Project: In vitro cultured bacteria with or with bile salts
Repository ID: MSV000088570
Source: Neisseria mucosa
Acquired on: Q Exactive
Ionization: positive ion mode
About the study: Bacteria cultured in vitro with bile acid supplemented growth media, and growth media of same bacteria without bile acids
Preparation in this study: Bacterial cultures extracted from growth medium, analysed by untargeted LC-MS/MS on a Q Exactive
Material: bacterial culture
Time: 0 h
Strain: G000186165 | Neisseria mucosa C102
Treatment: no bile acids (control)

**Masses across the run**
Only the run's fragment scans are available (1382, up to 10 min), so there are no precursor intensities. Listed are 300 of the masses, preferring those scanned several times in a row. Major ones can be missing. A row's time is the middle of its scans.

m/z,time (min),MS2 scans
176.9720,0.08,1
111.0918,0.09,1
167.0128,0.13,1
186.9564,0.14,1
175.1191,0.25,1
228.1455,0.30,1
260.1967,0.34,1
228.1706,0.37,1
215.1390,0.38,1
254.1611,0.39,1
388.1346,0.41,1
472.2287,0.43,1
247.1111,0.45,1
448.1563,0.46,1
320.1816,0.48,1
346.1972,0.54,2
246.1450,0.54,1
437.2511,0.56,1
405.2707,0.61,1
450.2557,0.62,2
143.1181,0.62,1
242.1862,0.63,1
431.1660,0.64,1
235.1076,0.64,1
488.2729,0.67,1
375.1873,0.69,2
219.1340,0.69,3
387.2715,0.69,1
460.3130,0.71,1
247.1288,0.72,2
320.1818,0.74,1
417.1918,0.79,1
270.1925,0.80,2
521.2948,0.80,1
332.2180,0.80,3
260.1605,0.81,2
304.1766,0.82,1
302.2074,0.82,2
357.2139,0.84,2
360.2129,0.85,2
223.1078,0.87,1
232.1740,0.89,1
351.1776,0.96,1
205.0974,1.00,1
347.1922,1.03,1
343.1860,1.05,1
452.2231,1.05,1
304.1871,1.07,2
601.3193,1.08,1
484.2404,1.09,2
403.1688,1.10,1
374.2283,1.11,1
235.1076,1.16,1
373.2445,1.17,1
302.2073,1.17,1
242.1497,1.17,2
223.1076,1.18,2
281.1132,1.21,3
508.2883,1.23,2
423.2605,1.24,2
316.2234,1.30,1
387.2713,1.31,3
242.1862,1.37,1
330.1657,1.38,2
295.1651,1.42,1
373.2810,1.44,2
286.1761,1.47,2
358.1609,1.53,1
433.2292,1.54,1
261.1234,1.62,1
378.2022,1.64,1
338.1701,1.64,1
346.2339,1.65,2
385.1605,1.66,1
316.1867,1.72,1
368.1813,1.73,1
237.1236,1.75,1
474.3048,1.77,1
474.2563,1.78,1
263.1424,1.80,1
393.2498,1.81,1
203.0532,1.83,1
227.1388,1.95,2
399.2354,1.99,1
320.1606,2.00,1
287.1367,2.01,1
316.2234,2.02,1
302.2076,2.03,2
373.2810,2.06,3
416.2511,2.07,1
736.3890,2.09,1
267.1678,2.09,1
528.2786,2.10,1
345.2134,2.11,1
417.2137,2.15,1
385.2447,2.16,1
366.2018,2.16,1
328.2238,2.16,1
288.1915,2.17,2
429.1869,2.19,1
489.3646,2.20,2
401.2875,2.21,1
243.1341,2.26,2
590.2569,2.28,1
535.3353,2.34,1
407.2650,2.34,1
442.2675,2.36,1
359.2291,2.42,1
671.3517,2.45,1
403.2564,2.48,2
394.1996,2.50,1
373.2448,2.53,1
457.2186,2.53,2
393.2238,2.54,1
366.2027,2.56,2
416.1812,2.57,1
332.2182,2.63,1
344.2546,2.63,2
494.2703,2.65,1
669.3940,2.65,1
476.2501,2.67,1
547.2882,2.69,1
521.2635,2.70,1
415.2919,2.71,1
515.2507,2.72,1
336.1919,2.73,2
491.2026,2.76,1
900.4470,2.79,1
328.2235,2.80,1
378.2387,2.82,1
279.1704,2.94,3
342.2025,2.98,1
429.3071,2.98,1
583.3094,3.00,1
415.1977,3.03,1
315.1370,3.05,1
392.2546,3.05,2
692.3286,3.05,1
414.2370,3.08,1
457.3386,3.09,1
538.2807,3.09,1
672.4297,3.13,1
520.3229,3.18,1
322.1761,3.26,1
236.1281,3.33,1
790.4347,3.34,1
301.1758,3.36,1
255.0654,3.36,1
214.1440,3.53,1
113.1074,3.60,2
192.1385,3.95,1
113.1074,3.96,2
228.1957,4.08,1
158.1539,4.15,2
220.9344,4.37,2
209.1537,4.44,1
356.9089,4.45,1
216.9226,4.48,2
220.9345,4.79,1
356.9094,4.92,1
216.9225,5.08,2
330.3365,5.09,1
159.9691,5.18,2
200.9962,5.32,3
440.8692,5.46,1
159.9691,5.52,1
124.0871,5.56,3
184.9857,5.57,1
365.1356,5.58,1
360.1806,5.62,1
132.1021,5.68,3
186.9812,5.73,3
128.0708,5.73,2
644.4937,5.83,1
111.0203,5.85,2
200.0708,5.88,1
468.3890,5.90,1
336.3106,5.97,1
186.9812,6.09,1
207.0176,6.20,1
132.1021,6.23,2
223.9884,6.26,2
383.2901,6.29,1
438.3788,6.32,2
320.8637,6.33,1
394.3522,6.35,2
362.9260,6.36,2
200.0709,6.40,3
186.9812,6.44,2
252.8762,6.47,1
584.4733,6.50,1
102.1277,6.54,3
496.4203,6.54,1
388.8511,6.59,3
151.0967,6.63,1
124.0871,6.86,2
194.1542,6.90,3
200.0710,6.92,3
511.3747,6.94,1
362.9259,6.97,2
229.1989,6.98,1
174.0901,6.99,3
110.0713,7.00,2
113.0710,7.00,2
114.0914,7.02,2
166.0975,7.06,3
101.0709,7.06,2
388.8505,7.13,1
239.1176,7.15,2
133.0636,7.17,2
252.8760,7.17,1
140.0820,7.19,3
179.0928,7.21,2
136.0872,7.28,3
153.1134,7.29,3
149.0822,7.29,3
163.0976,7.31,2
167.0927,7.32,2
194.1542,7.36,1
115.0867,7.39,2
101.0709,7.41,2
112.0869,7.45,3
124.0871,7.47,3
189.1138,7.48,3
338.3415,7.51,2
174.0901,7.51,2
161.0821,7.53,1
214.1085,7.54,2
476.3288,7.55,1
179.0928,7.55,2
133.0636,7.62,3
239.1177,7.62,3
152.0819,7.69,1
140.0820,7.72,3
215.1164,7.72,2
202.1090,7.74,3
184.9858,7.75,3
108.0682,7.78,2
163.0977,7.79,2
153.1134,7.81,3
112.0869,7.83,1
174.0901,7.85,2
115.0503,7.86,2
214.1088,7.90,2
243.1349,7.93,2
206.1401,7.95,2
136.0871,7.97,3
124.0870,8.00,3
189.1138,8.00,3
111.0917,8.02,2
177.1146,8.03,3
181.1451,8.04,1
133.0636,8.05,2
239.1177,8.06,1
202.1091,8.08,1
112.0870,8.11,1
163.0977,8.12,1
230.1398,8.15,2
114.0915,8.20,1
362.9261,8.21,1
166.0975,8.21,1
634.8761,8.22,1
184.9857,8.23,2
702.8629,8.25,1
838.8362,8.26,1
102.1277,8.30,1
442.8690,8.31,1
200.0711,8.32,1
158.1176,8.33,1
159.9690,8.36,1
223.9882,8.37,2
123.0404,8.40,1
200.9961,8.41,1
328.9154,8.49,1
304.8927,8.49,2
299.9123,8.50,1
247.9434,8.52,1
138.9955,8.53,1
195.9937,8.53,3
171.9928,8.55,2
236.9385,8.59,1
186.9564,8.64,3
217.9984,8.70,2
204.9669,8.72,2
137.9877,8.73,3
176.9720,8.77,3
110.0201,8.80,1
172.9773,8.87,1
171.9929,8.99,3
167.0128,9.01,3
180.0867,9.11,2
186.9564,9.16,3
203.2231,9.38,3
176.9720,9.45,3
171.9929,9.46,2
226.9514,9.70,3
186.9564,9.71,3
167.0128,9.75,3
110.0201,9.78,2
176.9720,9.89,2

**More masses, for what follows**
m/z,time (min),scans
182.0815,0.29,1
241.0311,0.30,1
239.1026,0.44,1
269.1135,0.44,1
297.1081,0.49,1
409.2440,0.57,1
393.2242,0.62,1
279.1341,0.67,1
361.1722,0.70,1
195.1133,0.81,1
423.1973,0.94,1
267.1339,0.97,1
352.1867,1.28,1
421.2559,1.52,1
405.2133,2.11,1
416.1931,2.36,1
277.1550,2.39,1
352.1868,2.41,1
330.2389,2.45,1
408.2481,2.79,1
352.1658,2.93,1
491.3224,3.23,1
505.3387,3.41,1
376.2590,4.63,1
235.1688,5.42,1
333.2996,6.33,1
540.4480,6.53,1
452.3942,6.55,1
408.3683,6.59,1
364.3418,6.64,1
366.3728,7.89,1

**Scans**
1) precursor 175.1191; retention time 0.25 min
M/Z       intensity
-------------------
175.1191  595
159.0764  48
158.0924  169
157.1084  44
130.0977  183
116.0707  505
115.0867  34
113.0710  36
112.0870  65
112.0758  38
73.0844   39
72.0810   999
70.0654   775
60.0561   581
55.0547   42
Neutral formula C6H14N4O2 ([M+H]+); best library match Arginine, SMILES O=C(O)C(N)CCCNC(=N)N.
Assigned peaks:
- 175.1191 C6H15N4O2+ (precursor)
- 158.0924 C6H12N3O2+
- 157.1084 C6H13N4O+
- 130.0977 C5H12N3O+
- 116.0707 C5H10NO2+ (piece *CCCC(N)C(=O)O)
- 115.0867 C5H11N2O+
- 113.0710 C5H9N2O+
- 112.0870 C5H10N3+
- 72.0810 C4H10N+
- 70.0654 C4H8N+

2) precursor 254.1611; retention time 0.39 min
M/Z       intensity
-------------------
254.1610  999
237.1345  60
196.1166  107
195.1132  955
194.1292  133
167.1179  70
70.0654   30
Tentatively Verpacamide A, NC(N)=NCCCC1NC(=O)C2CCCN2C1=O or a related isomer (C11H19N5O2, [M+H]+). Estimated probability 0.60. Class: Carboxylic acids and derivatives.
Assigned peaks:
- 254.1610 C11H20N5O2+ (precursor)
- 237.1345 C11H17N4O2+
- 195.1132 C10H15N2O2+
- 194.1292 C10H16N3O+
- 167.1179 C9H15N2O+

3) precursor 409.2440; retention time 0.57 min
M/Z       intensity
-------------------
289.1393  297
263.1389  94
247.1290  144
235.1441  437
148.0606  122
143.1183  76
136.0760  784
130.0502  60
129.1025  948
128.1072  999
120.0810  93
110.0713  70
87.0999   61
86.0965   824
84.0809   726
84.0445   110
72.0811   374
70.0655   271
Tentatively Val-Lys-Tyr, CC(C)C(N)C(=O)NC(CCCCN)C(=O)NC(Cc1ccc(O)cc1)C(=O)O or a related isomer (C20H32N4O5, [M+H]+). Estimated probability 0.52. Class: Polypeptides.
Chance of each structure for C20H32N4O5 [M+H]+:
- Val-Lys-Tyr, CC(C)C(N)C(=O)NC(CCCCN)C(=O)NC(Cc1ccc(O)cc1)C(=O)O 36%
- Val-Tyr-Lys, CC(C)C(N)C(=O)NC(Cc1ccc(O)cc1)C(=O)NC(CCCCN)C(=O)O 4%
- none of these 60%
Assigned peaks:
- 263.1389 C14H19N2O3+
- 247.1290 C10H19N2O5+
- 235.1441 C13H19N2O2+
- 148.0606 C5H10NO4+
- 143.1183 C7H15N2O+
- 136.0760 C8H10NO+
- 130.0502 C5H8NO3+
- 129.1025 C6H13N2O+
- 128.1072 C7H14NO+
- 120.0810 C8H10N+
- 110.0713 C5H8N3+
- 86.0965 C5H12N+
- 84.0809 C5H10N+
- 84.0445 C4H6NO+
- 72.0811 C4H10N+
- 70.0655 C4H8N+

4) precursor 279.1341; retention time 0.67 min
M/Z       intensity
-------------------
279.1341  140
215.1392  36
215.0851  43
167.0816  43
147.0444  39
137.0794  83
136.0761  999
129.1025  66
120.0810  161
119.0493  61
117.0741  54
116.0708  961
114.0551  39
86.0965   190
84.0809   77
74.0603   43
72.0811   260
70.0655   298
Putatively tyrosyl-proline (C14H18N2O4, [M+H]+): NC(Cc1ccc(O)cc1)C(=O)N1CCCC1C(=O)O.
Assigned peaks:
- 279.1341 C14H19N2O4+ (precursor)
- 147.0444 C9H7O2+
- 136.0761 C8H10NO+ tyrosine immonium
- 120.0810 C8H10N+ phenylalanine immonium
- 119.0493 C8H7O+
- 116.0708 C5H10NO2+ (piece *N1CCCC1C(=O)O)
- 114.0551 C5H8NO2+ (piece *N1CCCC1C(=O)O)
- 86.0965 C5H12N+
- 84.0809 C5H10N+
- 72.0811 C4H10N+
- 70.0655 C4H8N+ pyrrolinium (proline/pyrrolidine immonium)

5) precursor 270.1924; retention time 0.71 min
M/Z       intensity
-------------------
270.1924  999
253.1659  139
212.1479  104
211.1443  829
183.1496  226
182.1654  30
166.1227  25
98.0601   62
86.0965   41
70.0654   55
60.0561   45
Tentatively cyclo(L-Leu-Arg), CC(C)CC1NC(=O)C(CCCNC(=N)N)NC1=O or a related isomer (C12H23N5O2, [M+H]+). Estimated probability 0.51. Class: Carboxylic acids and derivatives.
Chance of each structure for C12H23N5O2 [M+H]+:
- cyclo(L-Leu-Arg), CC(C)CC1NC(=O)C(CCCNC(=N)N)NC1=O 36%
- CCC(C)C1NC(=O)C(CCCNC(=N)N)NC1=O (in silico) 8%
- none of these 56%
Assigned peaks:
- 270.1924 C12H24N5O2+ (precursor)
- 253.1659 C12H21N4O2+
- 211.1443 C11H19N2O2+
- 183.1496 C10H19N2O+
- 98.0601 C5H8NO+
- 86.0965 C5H12N+
- 70.0654 C4H8N+

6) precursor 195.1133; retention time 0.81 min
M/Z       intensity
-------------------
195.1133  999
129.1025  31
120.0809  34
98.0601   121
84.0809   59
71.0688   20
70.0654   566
Tentatively O=C1C2CCCN2C(=O)C2CCCN12 or a related isomer (C10H14N2O2, [M+H]+). Estimated probability 0.63.
Assigned peaks:
- 195.1133 C10H15N2O2+ (precursor)
- 129.1025 C6H13N2O+
- 120.0809 C8H10N+
- 98.0601 C5H8NO+
- 84.0809 C5H10N+
- 70.0654 C4H8N+

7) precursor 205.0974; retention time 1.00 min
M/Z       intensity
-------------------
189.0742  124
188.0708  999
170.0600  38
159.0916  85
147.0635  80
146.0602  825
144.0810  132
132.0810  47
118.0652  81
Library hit: Tryptophan; C11H12N2O2; [M+H]+; NC(Cc1c[nH]c2ccccc12)C(=O)O. The spectrum does not separate it from O=C(O)CNCc1c[nH]c2ccccc12.
Assigned peaks:
- 188.0708 C11H10NO2+
- 170.0600 C11H8NO+
- 159.0916 C10H11N2+
- 146.0602 C9H8NO+
- 144.0810 C10H10N+
- 132.0810 C9H10N+
- 118.0652 C8H8N+

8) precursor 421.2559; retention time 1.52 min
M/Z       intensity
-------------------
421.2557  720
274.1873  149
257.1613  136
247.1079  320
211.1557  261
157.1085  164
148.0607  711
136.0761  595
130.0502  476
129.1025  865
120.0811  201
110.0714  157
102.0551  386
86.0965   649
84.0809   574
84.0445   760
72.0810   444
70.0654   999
Tentatively Arg-Val-Phe, CC(C)C(NC(=O)C(N)CCCN=C(N)N)C(=O)NC(Cc1ccccc1)C(=O)O or a related isomer (C20H32N6O4, [M+H]+). Estimated probability 0.51.
Chance of each structure for C20H32N6O4 [M+H]+:
- Arg-Val-Phe, CC(C)C(NC(=O)C(N)CCCN=C(N)N)C(=O)NC(Cc1ccccc1)C(=O)O 42%
- none of these 58%
Assigned peaks:
- 421.2557 C20H33N6O4+ (precursor)
- 274.1873 C11H24N5O3+
- 257.1613 C11H21N4O3+
- 247.1079 C13H15N2O3+
- 211.1557 C10H19N4O+
- 157.1085 C6H13N4O+
- 148.0607 C5H10NO4+
- 136.0761 C8H10NO+
- 130.0502 C5H8NO3+
- 129.1025 C6H13N2O+
- 120.0811 C8H10N+
- 110.0714 C5H8N3+
- 102.0551 C4H8NO2+
- 86.0965 C5H12N+
- 84.0809 C5H10N+
- 84.0445 C4H6NO+
- 72.0810 C4H10N+
- 70.0654 C4H8N+

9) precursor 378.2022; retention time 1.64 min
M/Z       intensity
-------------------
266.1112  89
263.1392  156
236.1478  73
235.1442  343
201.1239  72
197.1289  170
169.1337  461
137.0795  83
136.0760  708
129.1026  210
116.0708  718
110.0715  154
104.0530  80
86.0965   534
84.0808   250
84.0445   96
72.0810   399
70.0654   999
Tentatively Val-Tyr-Pro, CC(C)C(N)C(=O)NC(Cc1ccc(O)cc1)C(=O)N1CCCC1C(=O)O or a related isomer (C19H27N3O5, [M+H]+). Estimated probability 0.52.
Chance of each structure for C19H27N3O5 [M+H]+:
- Val-Tyr-Pro, CC(C)C(N)C(=O)NC(Cc1ccc(O)cc1)C(=O)N1CCCC1C(=O)O 25%
- Tyr-Val-Pro, CC(C)C(NC(=O)C(N)Cc1ccc(O)cc1)C(=O)N1CCCC1C(=O)O 21%
- none of these 54%
Assigned peaks:
- 263.1392 C14H19N2O3+
- 235.1442 C13H19N2O2+
- 201.1239 C9H17N2O3+
- 197.1289 C10H17N2O2+
- 169.1337 C9H17N2O+
- 136.0760 C8H10NO+
- 129.1026 C6H13N2O+
- 116.0708 C5H10NO2+
- 110.0715 C5H8N3+
- 86.0965 C5H12N+
- 84.0808 C5H10N+
- 84.0445 C4H6NO+
- 72.0810 C4H10N+
- 70.0654 C4H8N+

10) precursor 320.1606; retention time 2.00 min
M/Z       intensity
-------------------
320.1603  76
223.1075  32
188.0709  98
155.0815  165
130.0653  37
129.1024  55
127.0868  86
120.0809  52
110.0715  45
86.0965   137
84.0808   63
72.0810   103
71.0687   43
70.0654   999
Tentatively Pro-Gly-Phe, O=C(CNC(=O)C1CCCN1)NC(Cc1ccccc1)C(=O)O or a related isomer (C16H21N3O4, [M+H]+). Estimated probability 0.66.
Assigned peaks:
- 320.1603 C16H22N3O4+ (precursor)
- 188.0709 C11H10NO2+
- 155.0815 C7H11N2O2+
- 129.1024 C6H13N2O+
- 127.0868 C6H11N2O+
- 120.0809 C8H10N+
- 110.0715 C5H8N3+
- 86.0965 C5H12N+
- 84.0808 C5H10N+
- 72.0810 C4H10N+
- 70.0654 C4H8N+

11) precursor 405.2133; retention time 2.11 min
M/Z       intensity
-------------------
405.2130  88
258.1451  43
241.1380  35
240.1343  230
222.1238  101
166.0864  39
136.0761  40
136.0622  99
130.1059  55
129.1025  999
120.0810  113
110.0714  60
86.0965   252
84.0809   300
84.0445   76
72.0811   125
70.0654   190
Tentatively Glu-Lys-Phe, NCCCCC(NC(=O)C(N)CCC(=O)O)C(=O)NC(Cc1ccccc1)C(=O)O or a related isomer (C20H30N4O6, [M+H-H2O]+). Estimated probability 0.51.
Chance of each structure for C20H30N4O6 [M+H-H2O]+:
- Glu-Lys-Phe, NCCCCC(NC(=O)C(N)CCC(=O)O)C(=O)NC(Cc1ccccc1)C(=O)O 18%
- none of these 82%
Assigned peaks:
- 405.2130 C20H29N4O5+ (precursor)
- 258.1451 C11H20N3O4+
- 240.1343 C11H18N3O3+
- 222.1238 C11H16N3O2+
- 129.1025 C6H13N2O+
- 120.0810 C8H10N+
- 110.0714 C5H8N3+
- 86.0965 C5H12N+
- 84.0809 C5H10N+
- 84.0445 C4H6NO+
- 72.0811 C4H10N+
- 70.0654 C4H8N+

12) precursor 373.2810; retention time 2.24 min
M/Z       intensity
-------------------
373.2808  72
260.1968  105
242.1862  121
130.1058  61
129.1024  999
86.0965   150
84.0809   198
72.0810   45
Tentatively Lys-Ile-Leu, CCC(C)C(NC(=O)C(N)CCCCN)C(=O)NC(CC(C)C)C(=O)O or a related isomer (C18H36N4O4, [M+H]+). Estimated probability 0.52.
Assigned peaks:
- 373.2808 C18H37N4O4+ (precursor)
- 260.1968 C12H26N3O3+
- 242.1862 C12H24N3O2+
- 129.1024 C6H13N2O+
- 86.0965 C5H12N+
- 84.0809 C5H10N+
- 72.0810 C4H10N+

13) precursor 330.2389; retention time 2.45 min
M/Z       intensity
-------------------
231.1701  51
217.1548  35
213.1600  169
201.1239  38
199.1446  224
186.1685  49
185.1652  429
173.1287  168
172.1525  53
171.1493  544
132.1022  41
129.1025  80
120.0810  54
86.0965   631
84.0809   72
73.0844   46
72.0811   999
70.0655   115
Tentatively Val-Val-Ile, CCC(C)C(NC(=O)C(NC(=O)C(N)C(C)C)C(C)C)C(=O)O or a related isomer (C16H31N3O4, [M+H]+). Estimated probability 0.52.
Chance of each structure for C16H31N3O4 [M+H]+:
- Val-Val-Ile, CCC(C)C(NC(=O)C(NC(=O)C(N)C(C)C)C(C)C)C(=O)O 21%
- Val-Ile-Val, CCC(C)C(NC(=O)C(N)C(C)C)C(=O)NC(C(=O)O)C(C)C 13%
- none of these 66%
Assigned peaks:
- 231.1701 C11H23N2O3+
- 213.1600 C11H21N2O2+
- 199.1446 C10H19N2O2+
- 185.1652 C10H21N2O+
- 173.1287 C8H17N2O2+
- 171.1493 C9H19N2O+
- 132.1022 C6H14NO2+
- 129.1025 C6H13N2O+
- 120.0810 C8H10N+
- 86.0965 C5H12N+
- 84.0809 C5H10N+
- 72.0811 C4H10N+
- 70.0655 C4H8N+

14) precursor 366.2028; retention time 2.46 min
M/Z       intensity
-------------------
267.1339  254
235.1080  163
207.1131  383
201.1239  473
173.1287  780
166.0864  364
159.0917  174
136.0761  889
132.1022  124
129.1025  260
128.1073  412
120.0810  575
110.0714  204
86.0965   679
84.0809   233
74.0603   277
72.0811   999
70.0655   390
Tentatively Ser-Ile-Phe, CCC(C)C(NC(=O)C(N)CO)C(=O)NC(Cc1ccccc1)C(=O)O or a related isomer (C18H27N3O5, [M+H]+). Estimated probability 0.51. Class: Polypeptides.
Assigned peaks:
- 267.1339 C13H19N2O4+
- 235.1080 C12H15N2O3+
- 207.1131 C11H15N2O2+
- 201.1239 C9H17N2O3+
- 173.1287 C8H17N2O2+
- 166.0864 C9H12NO2+
- 159.0917 C10H11N2+
- 136.0761 C8H10NO+
- 132.1022 C6H14NO2+
- 129.1025 C6H13N2O+
- 128.1073 C7H14NO+
- 120.0810 C8H10N+
- 110.0714 C5H8N3+
- 86.0965 C5H12N+
- 84.0809 C5H10N+
- 74.0603 C3H8NO+
- 72.0811 C4H10N+
- 70.0655 C4H8N+

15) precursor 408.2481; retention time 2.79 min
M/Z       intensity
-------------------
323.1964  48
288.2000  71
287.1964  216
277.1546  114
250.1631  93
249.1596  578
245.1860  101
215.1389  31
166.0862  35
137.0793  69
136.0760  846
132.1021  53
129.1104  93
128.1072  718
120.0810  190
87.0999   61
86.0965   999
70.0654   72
Tentatively Tyr-Leu-Ile, CCC(C)C(NC(=O)C(CC(C)C)NC(=O)C(N)Cc1ccc(O)cc1)C(=O)O or a related isomer (C21H33N3O5, [M+H]+). Estimated probability 0.51.
Assigned peaks:
- 323.1964 C17H27N2O4+
- 287.1964 C14H27N2O4+
- 277.1546 C15H21N2O3+
- 249.1596 C14H21N2O2+
- 245.1860 C12H25N2O3+
- 136.0760 C8H10NO+
- 132.1021 C6H14NO2+
- 128.1072 C7H14NO+
- 120.0810 C8H10N+
- 86.0965 C5H12N+
- 70.0654 C4H8N+

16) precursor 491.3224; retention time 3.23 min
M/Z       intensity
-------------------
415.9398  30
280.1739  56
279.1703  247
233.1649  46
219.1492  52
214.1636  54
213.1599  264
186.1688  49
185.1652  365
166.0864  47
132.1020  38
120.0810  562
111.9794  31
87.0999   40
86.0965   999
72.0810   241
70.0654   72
Tentatively CC(C)CC(N)C(=O)NC(CC(C)C)C(=O)NC(C(=O)NC(Cc1ccccc1)C(=O)O)C(C)C or a related isomer (C26H42N4O5, [M+H]+). Estimated probability 0.53.
Assigned peaks:
- 279.1703 C15H23N2O3+
- 233.1649 C14H21N2O+
- 219.1492 C13H19N2O+
- 213.1599 C11H21N2O2+
- 185.1652 C10H21N2O+
- 166.0864 C9H12NO2+
- 120.0810 C8H10N+
- 86.0965 C5H12N+
- 72.0810 C4H10N+
- 70.0654 C4H8N+

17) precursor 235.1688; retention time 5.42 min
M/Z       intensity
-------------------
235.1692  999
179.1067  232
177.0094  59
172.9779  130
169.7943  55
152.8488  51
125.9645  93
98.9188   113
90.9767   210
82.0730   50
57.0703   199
Likely 3,5-Ditert-butyl-4-hydroxybenzaldehyde, CC(C)(C)c1cc(C=O)cc(C(C)(C)C)c1O (C15H22O2, [M+H]+).

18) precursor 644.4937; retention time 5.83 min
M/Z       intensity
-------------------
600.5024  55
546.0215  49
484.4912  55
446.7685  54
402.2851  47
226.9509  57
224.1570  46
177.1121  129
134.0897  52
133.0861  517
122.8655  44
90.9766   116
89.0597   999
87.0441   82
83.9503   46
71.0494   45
Tentatively CCCCCCCCCCCCOCCOCCOCCOCCOCCOCCOCCOCCOCCOCCO or a related isomer (C32H66O11, [M+NH4]+). Estimated probability 0.65.
Assigned peaks:
- 177.1121 C8H17O4+
- 133.0861 C6H13O3+
- 89.0597 C4H9O2+
- 87.0441 C4H7O2+
- 71.0494 C4H7O+

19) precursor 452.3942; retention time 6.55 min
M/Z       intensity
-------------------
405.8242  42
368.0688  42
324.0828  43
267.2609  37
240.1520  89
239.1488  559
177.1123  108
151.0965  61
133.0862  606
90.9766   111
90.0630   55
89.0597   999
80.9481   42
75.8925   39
Likely CCCCCCCCCCCCCCOCCOCCOCCOCCOCCO or a close isomer (C24H50O6, [M+NH4]+). Estimated probability 0.73. Class: Organooxygen compounds.
Assigned peaks:
- 239.1488 C10H23O6+
- 151.0965 C6H15O4+

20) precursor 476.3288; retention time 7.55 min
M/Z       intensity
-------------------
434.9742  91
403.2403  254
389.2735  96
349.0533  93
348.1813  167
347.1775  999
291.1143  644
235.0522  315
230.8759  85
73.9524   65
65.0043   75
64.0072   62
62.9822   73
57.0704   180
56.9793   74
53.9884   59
[M+NH4]+ of C28H43O3P; best candidate, uncertain: bis(2,4-ditert-butylphenyl) hydrogen phosphite, CC(C)(C)c1ccc(OP(O)Oc2ccc(C(C)(C)C)cc2C(C)(C)C)c(C(C)(C)C)c1. Estimated probability 0.55.
Chance of each structure for C28H43O3P [M+NH4]+:
- bis(2,4-ditert-butylphenyl) hydrogen phosphite, CC(C)(C)c1ccc(OP(O)Oc2ccc(C(C)(C)C)cc2C(C)(C)C)c(C(C)(C)C)c1 55%
- none of these 45%
Assigned peaks:
- 403.2403 C24H36O3P+
- 347.1775 C20H28O3P+
- 291.1143 C16H20O3P+
- 235.0522 C12H12O3P+
- 57.0704 C4H9+

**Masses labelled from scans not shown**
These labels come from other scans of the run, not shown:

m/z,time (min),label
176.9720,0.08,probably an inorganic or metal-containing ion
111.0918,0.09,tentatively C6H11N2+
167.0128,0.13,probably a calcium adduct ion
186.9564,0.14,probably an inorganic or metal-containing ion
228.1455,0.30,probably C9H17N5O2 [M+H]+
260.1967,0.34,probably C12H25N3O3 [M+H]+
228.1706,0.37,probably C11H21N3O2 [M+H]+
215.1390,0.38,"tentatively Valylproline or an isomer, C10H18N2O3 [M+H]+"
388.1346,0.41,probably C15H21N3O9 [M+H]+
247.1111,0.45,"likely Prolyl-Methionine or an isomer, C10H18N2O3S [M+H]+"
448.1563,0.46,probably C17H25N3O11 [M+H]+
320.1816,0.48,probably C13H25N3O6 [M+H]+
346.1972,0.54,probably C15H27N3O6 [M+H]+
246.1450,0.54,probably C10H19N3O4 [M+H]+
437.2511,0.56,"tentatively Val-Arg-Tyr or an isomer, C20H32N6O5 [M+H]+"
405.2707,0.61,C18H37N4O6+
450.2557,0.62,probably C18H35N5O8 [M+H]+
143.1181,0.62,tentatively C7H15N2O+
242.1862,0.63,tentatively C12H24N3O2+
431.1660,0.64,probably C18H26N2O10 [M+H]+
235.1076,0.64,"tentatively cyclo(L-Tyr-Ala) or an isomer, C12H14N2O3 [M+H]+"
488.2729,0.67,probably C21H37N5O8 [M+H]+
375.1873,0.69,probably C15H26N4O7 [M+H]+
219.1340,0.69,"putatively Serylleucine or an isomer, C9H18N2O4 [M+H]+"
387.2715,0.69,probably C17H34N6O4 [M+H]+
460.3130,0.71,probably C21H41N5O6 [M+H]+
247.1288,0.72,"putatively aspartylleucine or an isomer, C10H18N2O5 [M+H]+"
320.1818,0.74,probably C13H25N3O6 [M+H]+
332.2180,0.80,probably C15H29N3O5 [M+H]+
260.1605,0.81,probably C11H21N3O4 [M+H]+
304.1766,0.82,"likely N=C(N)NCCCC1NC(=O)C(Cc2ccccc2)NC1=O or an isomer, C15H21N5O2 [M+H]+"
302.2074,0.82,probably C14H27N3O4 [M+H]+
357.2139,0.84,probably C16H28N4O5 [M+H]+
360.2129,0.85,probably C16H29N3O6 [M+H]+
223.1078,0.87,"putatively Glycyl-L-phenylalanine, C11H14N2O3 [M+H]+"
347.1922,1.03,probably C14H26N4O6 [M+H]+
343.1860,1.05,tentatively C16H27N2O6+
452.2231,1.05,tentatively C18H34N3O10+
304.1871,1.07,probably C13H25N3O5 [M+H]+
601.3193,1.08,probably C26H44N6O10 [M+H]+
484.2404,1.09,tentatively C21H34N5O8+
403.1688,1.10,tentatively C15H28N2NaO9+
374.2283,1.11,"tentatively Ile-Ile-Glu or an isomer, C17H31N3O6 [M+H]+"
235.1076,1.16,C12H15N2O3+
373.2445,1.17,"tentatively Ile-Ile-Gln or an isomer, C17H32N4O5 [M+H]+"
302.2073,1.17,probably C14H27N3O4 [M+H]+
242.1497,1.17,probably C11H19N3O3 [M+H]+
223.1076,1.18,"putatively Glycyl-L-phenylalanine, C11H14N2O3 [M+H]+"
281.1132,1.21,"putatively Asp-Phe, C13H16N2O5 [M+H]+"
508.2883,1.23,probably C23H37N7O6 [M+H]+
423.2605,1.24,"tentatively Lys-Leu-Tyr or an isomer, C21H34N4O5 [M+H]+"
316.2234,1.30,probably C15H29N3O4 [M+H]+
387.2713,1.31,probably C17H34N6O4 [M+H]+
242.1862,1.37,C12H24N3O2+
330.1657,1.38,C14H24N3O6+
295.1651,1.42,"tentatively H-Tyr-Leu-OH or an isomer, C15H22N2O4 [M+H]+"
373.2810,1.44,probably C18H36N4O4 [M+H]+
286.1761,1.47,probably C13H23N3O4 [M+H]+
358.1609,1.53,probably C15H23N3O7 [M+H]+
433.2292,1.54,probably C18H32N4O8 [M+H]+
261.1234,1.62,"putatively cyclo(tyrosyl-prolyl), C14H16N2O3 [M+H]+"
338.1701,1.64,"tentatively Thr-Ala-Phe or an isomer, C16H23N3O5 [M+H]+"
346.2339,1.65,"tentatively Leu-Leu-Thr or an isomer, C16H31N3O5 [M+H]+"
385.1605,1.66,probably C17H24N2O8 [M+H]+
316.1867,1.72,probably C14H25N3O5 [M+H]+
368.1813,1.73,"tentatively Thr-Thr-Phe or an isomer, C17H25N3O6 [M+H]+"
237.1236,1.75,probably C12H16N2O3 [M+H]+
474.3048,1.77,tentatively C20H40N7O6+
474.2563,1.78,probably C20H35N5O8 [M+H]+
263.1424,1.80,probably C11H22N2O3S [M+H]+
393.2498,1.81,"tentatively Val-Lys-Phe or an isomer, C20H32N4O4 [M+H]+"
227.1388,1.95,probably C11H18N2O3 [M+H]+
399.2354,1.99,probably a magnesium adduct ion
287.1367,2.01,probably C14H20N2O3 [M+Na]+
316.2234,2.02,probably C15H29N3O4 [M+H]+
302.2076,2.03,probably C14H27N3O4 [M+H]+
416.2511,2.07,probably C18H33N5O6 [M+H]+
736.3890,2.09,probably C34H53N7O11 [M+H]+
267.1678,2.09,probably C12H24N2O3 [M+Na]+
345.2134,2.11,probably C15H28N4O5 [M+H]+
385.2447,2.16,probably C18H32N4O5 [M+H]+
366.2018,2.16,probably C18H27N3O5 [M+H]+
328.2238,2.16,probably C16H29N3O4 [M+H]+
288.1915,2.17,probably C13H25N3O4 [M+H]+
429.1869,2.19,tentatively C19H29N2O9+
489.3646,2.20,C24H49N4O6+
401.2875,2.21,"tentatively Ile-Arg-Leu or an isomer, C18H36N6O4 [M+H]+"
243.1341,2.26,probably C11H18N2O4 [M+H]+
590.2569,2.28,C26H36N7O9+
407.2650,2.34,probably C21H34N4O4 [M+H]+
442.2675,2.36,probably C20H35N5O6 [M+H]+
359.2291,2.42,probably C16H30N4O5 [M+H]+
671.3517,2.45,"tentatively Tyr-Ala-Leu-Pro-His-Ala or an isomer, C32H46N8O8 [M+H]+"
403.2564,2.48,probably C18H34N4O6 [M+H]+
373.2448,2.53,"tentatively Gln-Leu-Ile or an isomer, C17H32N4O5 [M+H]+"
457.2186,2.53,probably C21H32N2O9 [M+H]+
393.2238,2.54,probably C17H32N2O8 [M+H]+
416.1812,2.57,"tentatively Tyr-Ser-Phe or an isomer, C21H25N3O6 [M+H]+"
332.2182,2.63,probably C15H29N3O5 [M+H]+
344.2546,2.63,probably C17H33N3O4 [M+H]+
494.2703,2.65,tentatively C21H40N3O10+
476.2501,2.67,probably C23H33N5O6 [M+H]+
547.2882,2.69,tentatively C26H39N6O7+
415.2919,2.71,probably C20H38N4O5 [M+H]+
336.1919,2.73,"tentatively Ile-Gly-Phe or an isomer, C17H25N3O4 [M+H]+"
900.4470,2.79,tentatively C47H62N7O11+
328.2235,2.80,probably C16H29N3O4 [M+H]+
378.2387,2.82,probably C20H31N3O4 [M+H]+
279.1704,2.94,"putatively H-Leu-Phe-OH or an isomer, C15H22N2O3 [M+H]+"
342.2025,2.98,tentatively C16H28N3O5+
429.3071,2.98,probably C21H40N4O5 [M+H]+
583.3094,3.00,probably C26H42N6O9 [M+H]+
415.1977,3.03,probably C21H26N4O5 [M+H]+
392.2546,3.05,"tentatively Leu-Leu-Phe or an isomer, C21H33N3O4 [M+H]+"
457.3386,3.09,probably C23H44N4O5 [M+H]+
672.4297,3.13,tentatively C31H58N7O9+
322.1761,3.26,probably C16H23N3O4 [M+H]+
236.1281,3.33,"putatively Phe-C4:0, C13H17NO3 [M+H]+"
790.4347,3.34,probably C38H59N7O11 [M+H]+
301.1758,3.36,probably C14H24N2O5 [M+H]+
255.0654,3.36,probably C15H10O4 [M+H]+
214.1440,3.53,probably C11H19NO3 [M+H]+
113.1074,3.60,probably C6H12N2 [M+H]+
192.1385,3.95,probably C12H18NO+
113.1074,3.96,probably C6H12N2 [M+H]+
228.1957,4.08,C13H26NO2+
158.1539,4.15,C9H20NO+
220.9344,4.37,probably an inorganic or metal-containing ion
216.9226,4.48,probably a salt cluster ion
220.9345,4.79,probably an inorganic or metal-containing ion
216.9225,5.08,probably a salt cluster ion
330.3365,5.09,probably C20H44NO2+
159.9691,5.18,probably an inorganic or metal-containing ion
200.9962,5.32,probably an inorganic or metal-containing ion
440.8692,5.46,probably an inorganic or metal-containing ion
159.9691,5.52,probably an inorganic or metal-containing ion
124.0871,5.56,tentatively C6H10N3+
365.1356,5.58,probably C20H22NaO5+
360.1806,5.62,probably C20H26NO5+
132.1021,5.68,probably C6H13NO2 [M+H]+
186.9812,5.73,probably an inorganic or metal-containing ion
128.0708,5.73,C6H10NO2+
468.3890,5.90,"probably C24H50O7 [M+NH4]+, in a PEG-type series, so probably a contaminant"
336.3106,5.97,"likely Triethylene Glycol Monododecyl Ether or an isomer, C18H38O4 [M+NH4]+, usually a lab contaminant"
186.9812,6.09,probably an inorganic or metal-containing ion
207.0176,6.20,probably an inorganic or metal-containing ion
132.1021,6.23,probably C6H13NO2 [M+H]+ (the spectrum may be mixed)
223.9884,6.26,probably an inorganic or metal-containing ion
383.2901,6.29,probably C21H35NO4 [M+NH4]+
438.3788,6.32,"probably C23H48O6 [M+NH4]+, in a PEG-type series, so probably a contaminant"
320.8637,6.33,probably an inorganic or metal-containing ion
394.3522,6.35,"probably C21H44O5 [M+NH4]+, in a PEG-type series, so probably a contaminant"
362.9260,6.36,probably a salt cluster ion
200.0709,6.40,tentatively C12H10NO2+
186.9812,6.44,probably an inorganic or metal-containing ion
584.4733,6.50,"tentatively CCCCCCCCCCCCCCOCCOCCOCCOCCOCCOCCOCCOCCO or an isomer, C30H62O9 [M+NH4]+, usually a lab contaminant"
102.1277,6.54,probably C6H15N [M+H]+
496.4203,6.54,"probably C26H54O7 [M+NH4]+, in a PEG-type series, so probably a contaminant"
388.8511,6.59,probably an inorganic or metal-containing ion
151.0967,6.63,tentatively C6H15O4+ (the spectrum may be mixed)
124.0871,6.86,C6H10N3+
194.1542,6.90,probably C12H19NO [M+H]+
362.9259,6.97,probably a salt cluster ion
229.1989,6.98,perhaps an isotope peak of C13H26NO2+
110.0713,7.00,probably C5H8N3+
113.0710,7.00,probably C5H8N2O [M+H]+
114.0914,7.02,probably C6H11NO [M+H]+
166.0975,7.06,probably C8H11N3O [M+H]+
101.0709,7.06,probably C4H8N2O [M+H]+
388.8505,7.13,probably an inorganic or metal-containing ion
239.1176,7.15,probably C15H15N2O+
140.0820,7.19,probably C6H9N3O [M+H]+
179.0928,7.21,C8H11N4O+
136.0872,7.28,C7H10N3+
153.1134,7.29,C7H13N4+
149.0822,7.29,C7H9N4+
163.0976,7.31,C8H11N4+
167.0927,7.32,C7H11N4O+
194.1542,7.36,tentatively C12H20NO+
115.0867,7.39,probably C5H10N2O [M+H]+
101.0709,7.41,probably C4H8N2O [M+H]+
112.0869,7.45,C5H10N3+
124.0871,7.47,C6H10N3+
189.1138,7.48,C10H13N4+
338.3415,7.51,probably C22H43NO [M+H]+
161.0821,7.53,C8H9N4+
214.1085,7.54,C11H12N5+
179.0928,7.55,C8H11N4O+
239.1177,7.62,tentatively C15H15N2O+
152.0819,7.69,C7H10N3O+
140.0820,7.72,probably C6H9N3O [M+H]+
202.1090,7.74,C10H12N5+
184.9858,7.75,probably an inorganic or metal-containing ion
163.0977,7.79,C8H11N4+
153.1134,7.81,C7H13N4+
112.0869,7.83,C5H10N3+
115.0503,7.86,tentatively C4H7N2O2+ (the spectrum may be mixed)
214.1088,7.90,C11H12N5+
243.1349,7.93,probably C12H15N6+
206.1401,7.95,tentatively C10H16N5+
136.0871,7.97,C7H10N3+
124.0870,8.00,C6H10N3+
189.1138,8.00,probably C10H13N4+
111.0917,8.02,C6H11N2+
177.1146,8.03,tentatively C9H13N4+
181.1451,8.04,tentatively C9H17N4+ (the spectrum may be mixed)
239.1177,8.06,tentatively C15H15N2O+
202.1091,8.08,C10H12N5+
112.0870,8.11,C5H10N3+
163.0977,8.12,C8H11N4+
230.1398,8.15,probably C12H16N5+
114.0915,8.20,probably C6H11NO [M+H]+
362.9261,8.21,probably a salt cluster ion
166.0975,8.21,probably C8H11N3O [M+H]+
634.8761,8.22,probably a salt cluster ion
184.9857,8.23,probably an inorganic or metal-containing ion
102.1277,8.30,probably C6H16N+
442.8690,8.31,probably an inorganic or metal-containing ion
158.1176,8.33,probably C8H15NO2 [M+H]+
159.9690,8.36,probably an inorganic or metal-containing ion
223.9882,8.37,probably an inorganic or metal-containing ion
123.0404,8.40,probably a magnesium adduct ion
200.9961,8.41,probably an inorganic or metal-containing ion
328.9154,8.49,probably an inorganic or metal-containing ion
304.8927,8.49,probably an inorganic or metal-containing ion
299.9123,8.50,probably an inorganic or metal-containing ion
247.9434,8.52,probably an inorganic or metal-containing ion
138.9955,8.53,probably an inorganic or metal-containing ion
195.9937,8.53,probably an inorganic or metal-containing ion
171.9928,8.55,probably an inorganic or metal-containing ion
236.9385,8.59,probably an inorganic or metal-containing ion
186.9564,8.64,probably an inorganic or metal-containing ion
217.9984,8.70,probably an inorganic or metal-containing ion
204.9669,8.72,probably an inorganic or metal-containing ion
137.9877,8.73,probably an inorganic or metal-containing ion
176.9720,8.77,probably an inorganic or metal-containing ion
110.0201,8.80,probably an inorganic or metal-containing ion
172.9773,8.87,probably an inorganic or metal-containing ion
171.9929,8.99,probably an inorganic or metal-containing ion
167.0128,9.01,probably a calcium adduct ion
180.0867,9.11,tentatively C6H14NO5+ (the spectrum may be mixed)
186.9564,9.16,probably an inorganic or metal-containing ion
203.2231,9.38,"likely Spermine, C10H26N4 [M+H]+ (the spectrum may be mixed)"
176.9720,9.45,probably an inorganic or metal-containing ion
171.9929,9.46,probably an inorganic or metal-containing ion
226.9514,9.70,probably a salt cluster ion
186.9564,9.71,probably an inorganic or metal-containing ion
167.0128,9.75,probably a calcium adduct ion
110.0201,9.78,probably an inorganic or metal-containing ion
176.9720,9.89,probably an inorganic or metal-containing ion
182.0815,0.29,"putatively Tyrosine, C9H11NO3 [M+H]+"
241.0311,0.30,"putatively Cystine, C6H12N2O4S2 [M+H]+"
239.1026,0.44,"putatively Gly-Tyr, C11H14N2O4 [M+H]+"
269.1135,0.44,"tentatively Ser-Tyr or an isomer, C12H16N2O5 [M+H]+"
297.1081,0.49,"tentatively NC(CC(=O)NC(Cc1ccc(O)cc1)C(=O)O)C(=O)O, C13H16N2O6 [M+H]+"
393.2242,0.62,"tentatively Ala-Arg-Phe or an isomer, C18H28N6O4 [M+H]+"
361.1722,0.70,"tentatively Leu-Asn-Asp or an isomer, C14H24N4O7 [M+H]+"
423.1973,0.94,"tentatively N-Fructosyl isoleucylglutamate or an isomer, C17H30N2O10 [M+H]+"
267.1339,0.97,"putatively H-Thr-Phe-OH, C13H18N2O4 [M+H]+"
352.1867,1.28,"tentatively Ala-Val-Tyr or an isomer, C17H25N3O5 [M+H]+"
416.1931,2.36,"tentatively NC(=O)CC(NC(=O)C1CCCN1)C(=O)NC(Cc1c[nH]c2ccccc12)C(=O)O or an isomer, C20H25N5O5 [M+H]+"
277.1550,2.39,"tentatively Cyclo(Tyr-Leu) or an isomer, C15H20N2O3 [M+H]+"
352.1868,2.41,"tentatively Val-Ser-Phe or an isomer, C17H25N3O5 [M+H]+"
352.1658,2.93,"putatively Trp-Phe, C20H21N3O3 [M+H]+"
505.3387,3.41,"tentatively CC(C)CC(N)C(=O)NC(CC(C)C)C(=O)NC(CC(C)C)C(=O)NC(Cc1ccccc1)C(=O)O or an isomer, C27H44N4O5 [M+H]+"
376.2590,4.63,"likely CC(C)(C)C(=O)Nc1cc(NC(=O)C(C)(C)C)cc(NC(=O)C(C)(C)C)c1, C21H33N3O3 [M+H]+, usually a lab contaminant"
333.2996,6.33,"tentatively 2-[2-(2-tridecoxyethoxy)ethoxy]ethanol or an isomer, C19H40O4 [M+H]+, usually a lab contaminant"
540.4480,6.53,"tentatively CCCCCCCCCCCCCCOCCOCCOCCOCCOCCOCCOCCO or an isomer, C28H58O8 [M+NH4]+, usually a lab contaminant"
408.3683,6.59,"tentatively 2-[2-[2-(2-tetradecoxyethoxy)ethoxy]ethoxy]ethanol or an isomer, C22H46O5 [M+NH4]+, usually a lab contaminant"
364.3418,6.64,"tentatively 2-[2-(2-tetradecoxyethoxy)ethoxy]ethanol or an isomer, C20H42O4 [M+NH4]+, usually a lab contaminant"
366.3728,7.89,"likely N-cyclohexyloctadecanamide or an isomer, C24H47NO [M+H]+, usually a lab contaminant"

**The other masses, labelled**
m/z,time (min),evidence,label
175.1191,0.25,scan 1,"putatively Arginine, C6H14N4O2 [M+H]+"
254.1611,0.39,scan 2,"tentatively Verpacamide A or an isomer, C11H19N5O2 [M+H]+"
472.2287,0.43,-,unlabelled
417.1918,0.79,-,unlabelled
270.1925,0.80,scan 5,"tentatively cyclo(L-Leu-Arg) or an isomer, C12H23N5O2 [M+H]+"
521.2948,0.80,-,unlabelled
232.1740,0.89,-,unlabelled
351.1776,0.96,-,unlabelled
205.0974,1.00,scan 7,"putatively Tryptophan or an isomer, C11H12N2O2 [M+H]+"
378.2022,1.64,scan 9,"tentatively Val-Tyr-Pro or an isomer, C19H27N3O5 [M+H]+"
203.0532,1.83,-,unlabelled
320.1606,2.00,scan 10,"tentatively Pro-Gly-Phe or an isomer, C16H21N3O4 [M+H]+"
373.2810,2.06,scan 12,"tentatively Lys-Ile-Leu or an isomer, C18H36N4O4 [M+H]+"
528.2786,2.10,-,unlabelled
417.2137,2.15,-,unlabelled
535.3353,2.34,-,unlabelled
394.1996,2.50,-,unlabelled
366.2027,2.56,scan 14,"tentatively Ser-Ile-Phe or an isomer, C18H27N3O5 [M+H]+"
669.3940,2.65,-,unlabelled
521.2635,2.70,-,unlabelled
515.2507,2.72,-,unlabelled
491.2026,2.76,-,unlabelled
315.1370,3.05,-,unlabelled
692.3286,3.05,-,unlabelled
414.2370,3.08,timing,probably [M+Na]+ of the molecule that gives 392.2546 (tentatively Leu-Leu-Phe or an isomer)
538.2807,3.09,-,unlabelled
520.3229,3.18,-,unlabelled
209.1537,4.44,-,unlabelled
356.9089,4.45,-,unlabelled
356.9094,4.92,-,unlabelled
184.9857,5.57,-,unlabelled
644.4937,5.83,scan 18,"tentatively CCCCCCCCCCCCOCCOCCOCCOCCOCCOCCOCCOCCOCCOCCO or an isomer, C32H66O11 [M+NH4]+, usually a lab contaminant"
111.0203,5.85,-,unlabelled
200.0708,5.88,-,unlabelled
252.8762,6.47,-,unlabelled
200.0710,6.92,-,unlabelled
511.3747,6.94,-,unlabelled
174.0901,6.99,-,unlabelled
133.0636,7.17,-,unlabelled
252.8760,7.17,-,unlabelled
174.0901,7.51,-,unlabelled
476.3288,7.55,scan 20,"tentatively bis(2,4-ditert-butylphenyl) hydrogen phosphite, C28H43O3P [M+NH4]+, usually a lab contaminant"
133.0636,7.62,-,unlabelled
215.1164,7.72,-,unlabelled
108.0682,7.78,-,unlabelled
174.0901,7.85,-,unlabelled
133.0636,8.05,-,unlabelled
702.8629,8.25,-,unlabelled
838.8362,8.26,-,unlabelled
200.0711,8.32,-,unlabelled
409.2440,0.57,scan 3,"tentatively Val-Lys-Tyr or an isomer, C20H32N4O5 [M+H]+"
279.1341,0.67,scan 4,"putatively tyrosyl-proline, C14H18N2O4 [M+H]+"
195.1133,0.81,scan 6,"tentatively O=C1C2CCCN2C(=O)C2CCCN12 or an isomer, C10H14N2O2 [M+H]+"
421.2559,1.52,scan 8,"tentatively Arg-Val-Phe or an isomer, C20H32N6O4 [M+H]+"
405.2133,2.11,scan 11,"tentatively Glu-Lys-Phe or an isomer, C20H30N4O6 [M+H-H2O]+"
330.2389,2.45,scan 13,"tentatively Val-Val-Ile or an isomer, C16H31N3O4 [M+H]+"
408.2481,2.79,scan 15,"tentatively Tyr-Leu-Ile or an isomer, C21H33N3O5 [M+H]+"
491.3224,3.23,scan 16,"tentatively CC(C)CC(N)C(=O)NC(CC(C)C)C(=O)NC(C(=O)NC(Cc1ccccc1)C(=O)O)C(C)C or an isomer, C26H42N4O5 [M+H]+"
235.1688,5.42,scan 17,"likely 3,5-Ditert-butyl-4-hydroxybenzaldehyde, C15H22O2 [M+H]+, usually a lab contaminant"
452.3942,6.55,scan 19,"likely CCCCCCCCCCCCCCOCCOCCOCCOCCOCCO or an isomer, C24H50O6 [M+NH4]+, usually a lab contaminant"

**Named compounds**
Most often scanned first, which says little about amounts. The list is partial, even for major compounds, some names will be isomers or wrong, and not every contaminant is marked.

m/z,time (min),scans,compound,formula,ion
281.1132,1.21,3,putatively Asp-Phe,C13H16N2O5,[M+H]+
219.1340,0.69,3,putatively Serylleucine or an isomer,C9H18N2O4,[M+H]+
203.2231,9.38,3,likely Spermine (the spectrum may be mixed),C10H26N4,[M+H]+
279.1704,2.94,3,putatively H-Leu-Phe-OH or an isomer,C15H22N2O3,[M+H]+
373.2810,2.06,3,tentatively Lys-Ile-Leu or an isomer,C18H36N4O4,[M+H]+
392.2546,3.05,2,tentatively Leu-Leu-Phe or an isomer,C21H33N3O4,[M+H]+
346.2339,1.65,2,tentatively Leu-Leu-Thr or an isomer,C16H31N3O5,[M+H]+
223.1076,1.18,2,putatively Glycyl-L-phenylalanine,C11H14N2O3,[M+H]+
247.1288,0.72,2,putatively aspartylleucine or an isomer,C10H18N2O5,[M+H]+
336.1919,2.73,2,tentatively Ile-Gly-Phe or an isomer,C17H25N3O4,[M+H]+
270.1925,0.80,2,tentatively cyclo(L-Leu-Arg) or an isomer,C12H23N5O2,[M+H]+
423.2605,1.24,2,tentatively Lys-Leu-Tyr or an isomer,C21H34N4O5,[M+H]+
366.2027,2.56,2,tentatively Ser-Ile-Phe or an isomer,C18H27N3O5,[M+H]+
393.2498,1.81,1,tentatively Val-Lys-Phe or an isomer,C20H32N4O4,[M+H]+
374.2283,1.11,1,tentatively Ile-Ile-Glu or an isomer,C17H31N3O6,[M+H]+
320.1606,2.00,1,tentatively Pro-Gly-Phe or an isomer,C16H21N3O4,[M+H]+
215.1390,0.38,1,tentatively Valylproline or an isomer,C10H18N2O3,[M+H]+
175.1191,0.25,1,putatively Arginine,C6H14N4O2,[M+H]+
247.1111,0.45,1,likely Prolyl-Methionine or an isomer,C10H18N2O3S,[M+H]+
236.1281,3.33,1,putatively Phe-C4:0,C13H17NO3,[M+H]+
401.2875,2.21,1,tentatively Ile-Arg-Leu or an isomer,C18H36N6O4,[M+H]+
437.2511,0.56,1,tentatively Val-Arg-Tyr or an isomer,C20H32N6O5,[M+H]+
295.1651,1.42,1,tentatively H-Tyr-Leu-OH or an isomer,C15H22N2O4,[M+H]+
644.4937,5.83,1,"tentatively CCCCCCCCCCCCOCCOCCOCCOCCOCCOCCOCCOCCOCCOCCO or an isomer, usually a lab contaminant",C32H66O11,[M+NH4]+
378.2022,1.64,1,tentatively Val-Tyr-Pro or an isomer,C19H27N3O5,[M+H]+
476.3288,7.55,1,"tentatively bis(2,4-ditert-butylphenyl) hydrogen phosphite, usually a lab contaminant",C28H43O3P,[M+NH4]+
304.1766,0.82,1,likely N=C(N)NCCCC1NC(=O)C(Cc2ccccc2)NC1=O or an isomer,C15H21N5O2,[M+H]+
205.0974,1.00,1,putatively Tryptophan or an isomer,C11H12N2O2,[M+H]+
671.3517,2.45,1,tentatively Tyr-Ala-Leu-Pro-His-Ala or an isomer,C32H46N8O8,[M+H]+
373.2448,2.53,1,tentatively Gln-Leu-Ile or an isomer,C17H32N4O5,[M+H]+
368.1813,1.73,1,tentatively Thr-Thr-Phe or an isomer,C17H25N3O6,[M+H]+
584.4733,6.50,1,"tentatively CCCCCCCCCCCCCCOCCOCCOCCOCCOCCOCCOCCOCCO or an isomer, usually a lab contaminant",C30H62O9,[M+NH4]+
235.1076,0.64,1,tentatively cyclo(L-Tyr-Ala) or an isomer,C12H14N2O3,[M+H]+
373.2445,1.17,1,tentatively Ile-Ile-Gln or an isomer,C17H32N4O5,[M+H]+
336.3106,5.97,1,"likely Triethylene Glycol Monododecyl Ether or an isomer, usually a lab contaminant",C18H38O4,[M+NH4]+
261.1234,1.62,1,putatively cyclo(tyrosyl-prolyl),C14H16N2O3,[M+H]+
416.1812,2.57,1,tentatively Tyr-Ser-Phe or an isomer,C21H25N3O6,[M+H]+
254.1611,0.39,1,tentatively Verpacamide A or an isomer,C11H19N5O2,[M+H]+
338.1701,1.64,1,tentatively Thr-Ala-Phe or an isomer,C16H23N3O5,[M+H]+
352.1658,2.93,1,putatively Trp-Phe,C20H21N3O3,[M+H]+
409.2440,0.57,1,tentatively Val-Lys-Tyr or an isomer,C20H32N4O5,[M+H]+
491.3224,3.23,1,tentatively CC(C)CC(N)C(=O)NC(CC(C)C)C(=O)NC(C(=O)NC(Cc1ccccc1)C(=O)O)C(C)C or an isomer,C26H42N4O5,[M+H]+
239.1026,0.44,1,putatively Gly-Tyr,C11H14N2O4,[M+H]+
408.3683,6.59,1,"tentatively 2-[2-[2-(2-tetradecoxyethoxy)ethoxy]ethoxy]ethanol or an isomer, usually a lab contaminant",C22H46O5,[M+NH4]+
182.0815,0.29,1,putatively Tyrosine,C9H11NO3,[M+H]+
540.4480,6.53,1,"tentatively CCCCCCCCCCCCCCOCCOCCOCCOCCOCCOCCOCCO or an isomer, usually a lab contaminant",C28H58O8,[M+NH4]+
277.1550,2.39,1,tentatively Cyclo(Tyr-Leu) or an isomer,C15H20N2O3,[M+H]+
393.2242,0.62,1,tentatively Ala-Arg-Phe or an isomer,C18H28N6O4,[M+H]+
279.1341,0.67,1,putatively tyrosyl-proline,C14H18N2O4,[M+H]+
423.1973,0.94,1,tentatively N-Fructosyl isoleucylglutamate or an isomer,C17H30N2O10,[M+H]+
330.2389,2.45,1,tentatively Val-Val-Ile or an isomer,C16H31N3O4,[M+H]+
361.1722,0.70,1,tentatively Leu-Asn-Asp or an isomer,C14H24N4O7,[M+H]+
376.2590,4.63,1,"likely CC(C)(C)C(=O)Nc1cc(NC(=O)C(C)(C)C)cc(NC(=O)C(C)(C)C)c1, usually a lab contaminant",C21H33N3O3,[M+H]+
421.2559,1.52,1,tentatively Arg-Val-Phe or an isomer,C20H32N6O4,[M+H]+
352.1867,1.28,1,tentatively Ala-Val-Tyr or an isomer,C17H25N3O5,[M+H]+
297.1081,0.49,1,tentatively NC(CC(=O)NC(Cc1ccc(O)cc1)C(=O)O)C(=O)O,C13H16N2O6,[M+H]+
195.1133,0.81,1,tentatively O=C1C2CCCN2C(=O)C2CCCN12 or an isomer,C10H14N2O2,[M+H]+
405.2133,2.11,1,tentatively Glu-Lys-Phe or an isomer,C20H30N4O6,[M+H-H2O]+
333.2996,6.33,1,"tentatively 2-[2-(2-tridecoxyethoxy)ethoxy]ethanol or an isomer, usually a lab contaminant",C19H40O4,[M+H]+
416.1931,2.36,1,tentatively NC(=O)CC(NC(=O)C1CCCN1)C(=O)NC(Cc1c[nH]c2ccccc12)C(=O)O or an isomer,C20H25N5O5,[M+H]+
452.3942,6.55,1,"likely CCCCCCCCCCCCCCOCCOCCOCCOCCOCCO or an isomer, usually a lab contaminant",C24H50O6,[M+NH4]+
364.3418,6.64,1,"tentatively 2-[2-(2-tetradecoxyethoxy)ethoxy]ethanol or an isomer, usually a lab contaminant",C20H42O4,[M+NH4]+
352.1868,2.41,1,tentatively Val-Ser-Phe or an isomer,C17H25N3O5,[M+H]+
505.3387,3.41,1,tentatively CC(C)CC(N)C(=O)NC(CC(C)C)C(=O)NC(CC(C)C)C(=O)NC(Cc1ccccc1)C(=O)O or an isomer,C27H44N4O5,[M+H]+
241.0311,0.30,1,putatively Cystine,C6H12N2O4S2,[M+H]+
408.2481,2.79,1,tentatively Tyr-Leu-Ile or an isomer,C21H33N3O5,[M+H]+
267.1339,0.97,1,putatively H-Thr-Phe-OH,C13H18N2O4,[M+H]+
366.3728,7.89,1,"likely N-cyclohexyloctadecanamide or an isomer, usually a lab contaminant",C24H47NO,[M+H]+
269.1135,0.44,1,tentatively Ser-Tyr or an isomer,C12H16N2O5,[M+H]+
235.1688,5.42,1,"likely 3,5-Ditert-butyl-4-hydroxybenzaldehyde, usually a lab contaminant",C15H22O2,[M+H]+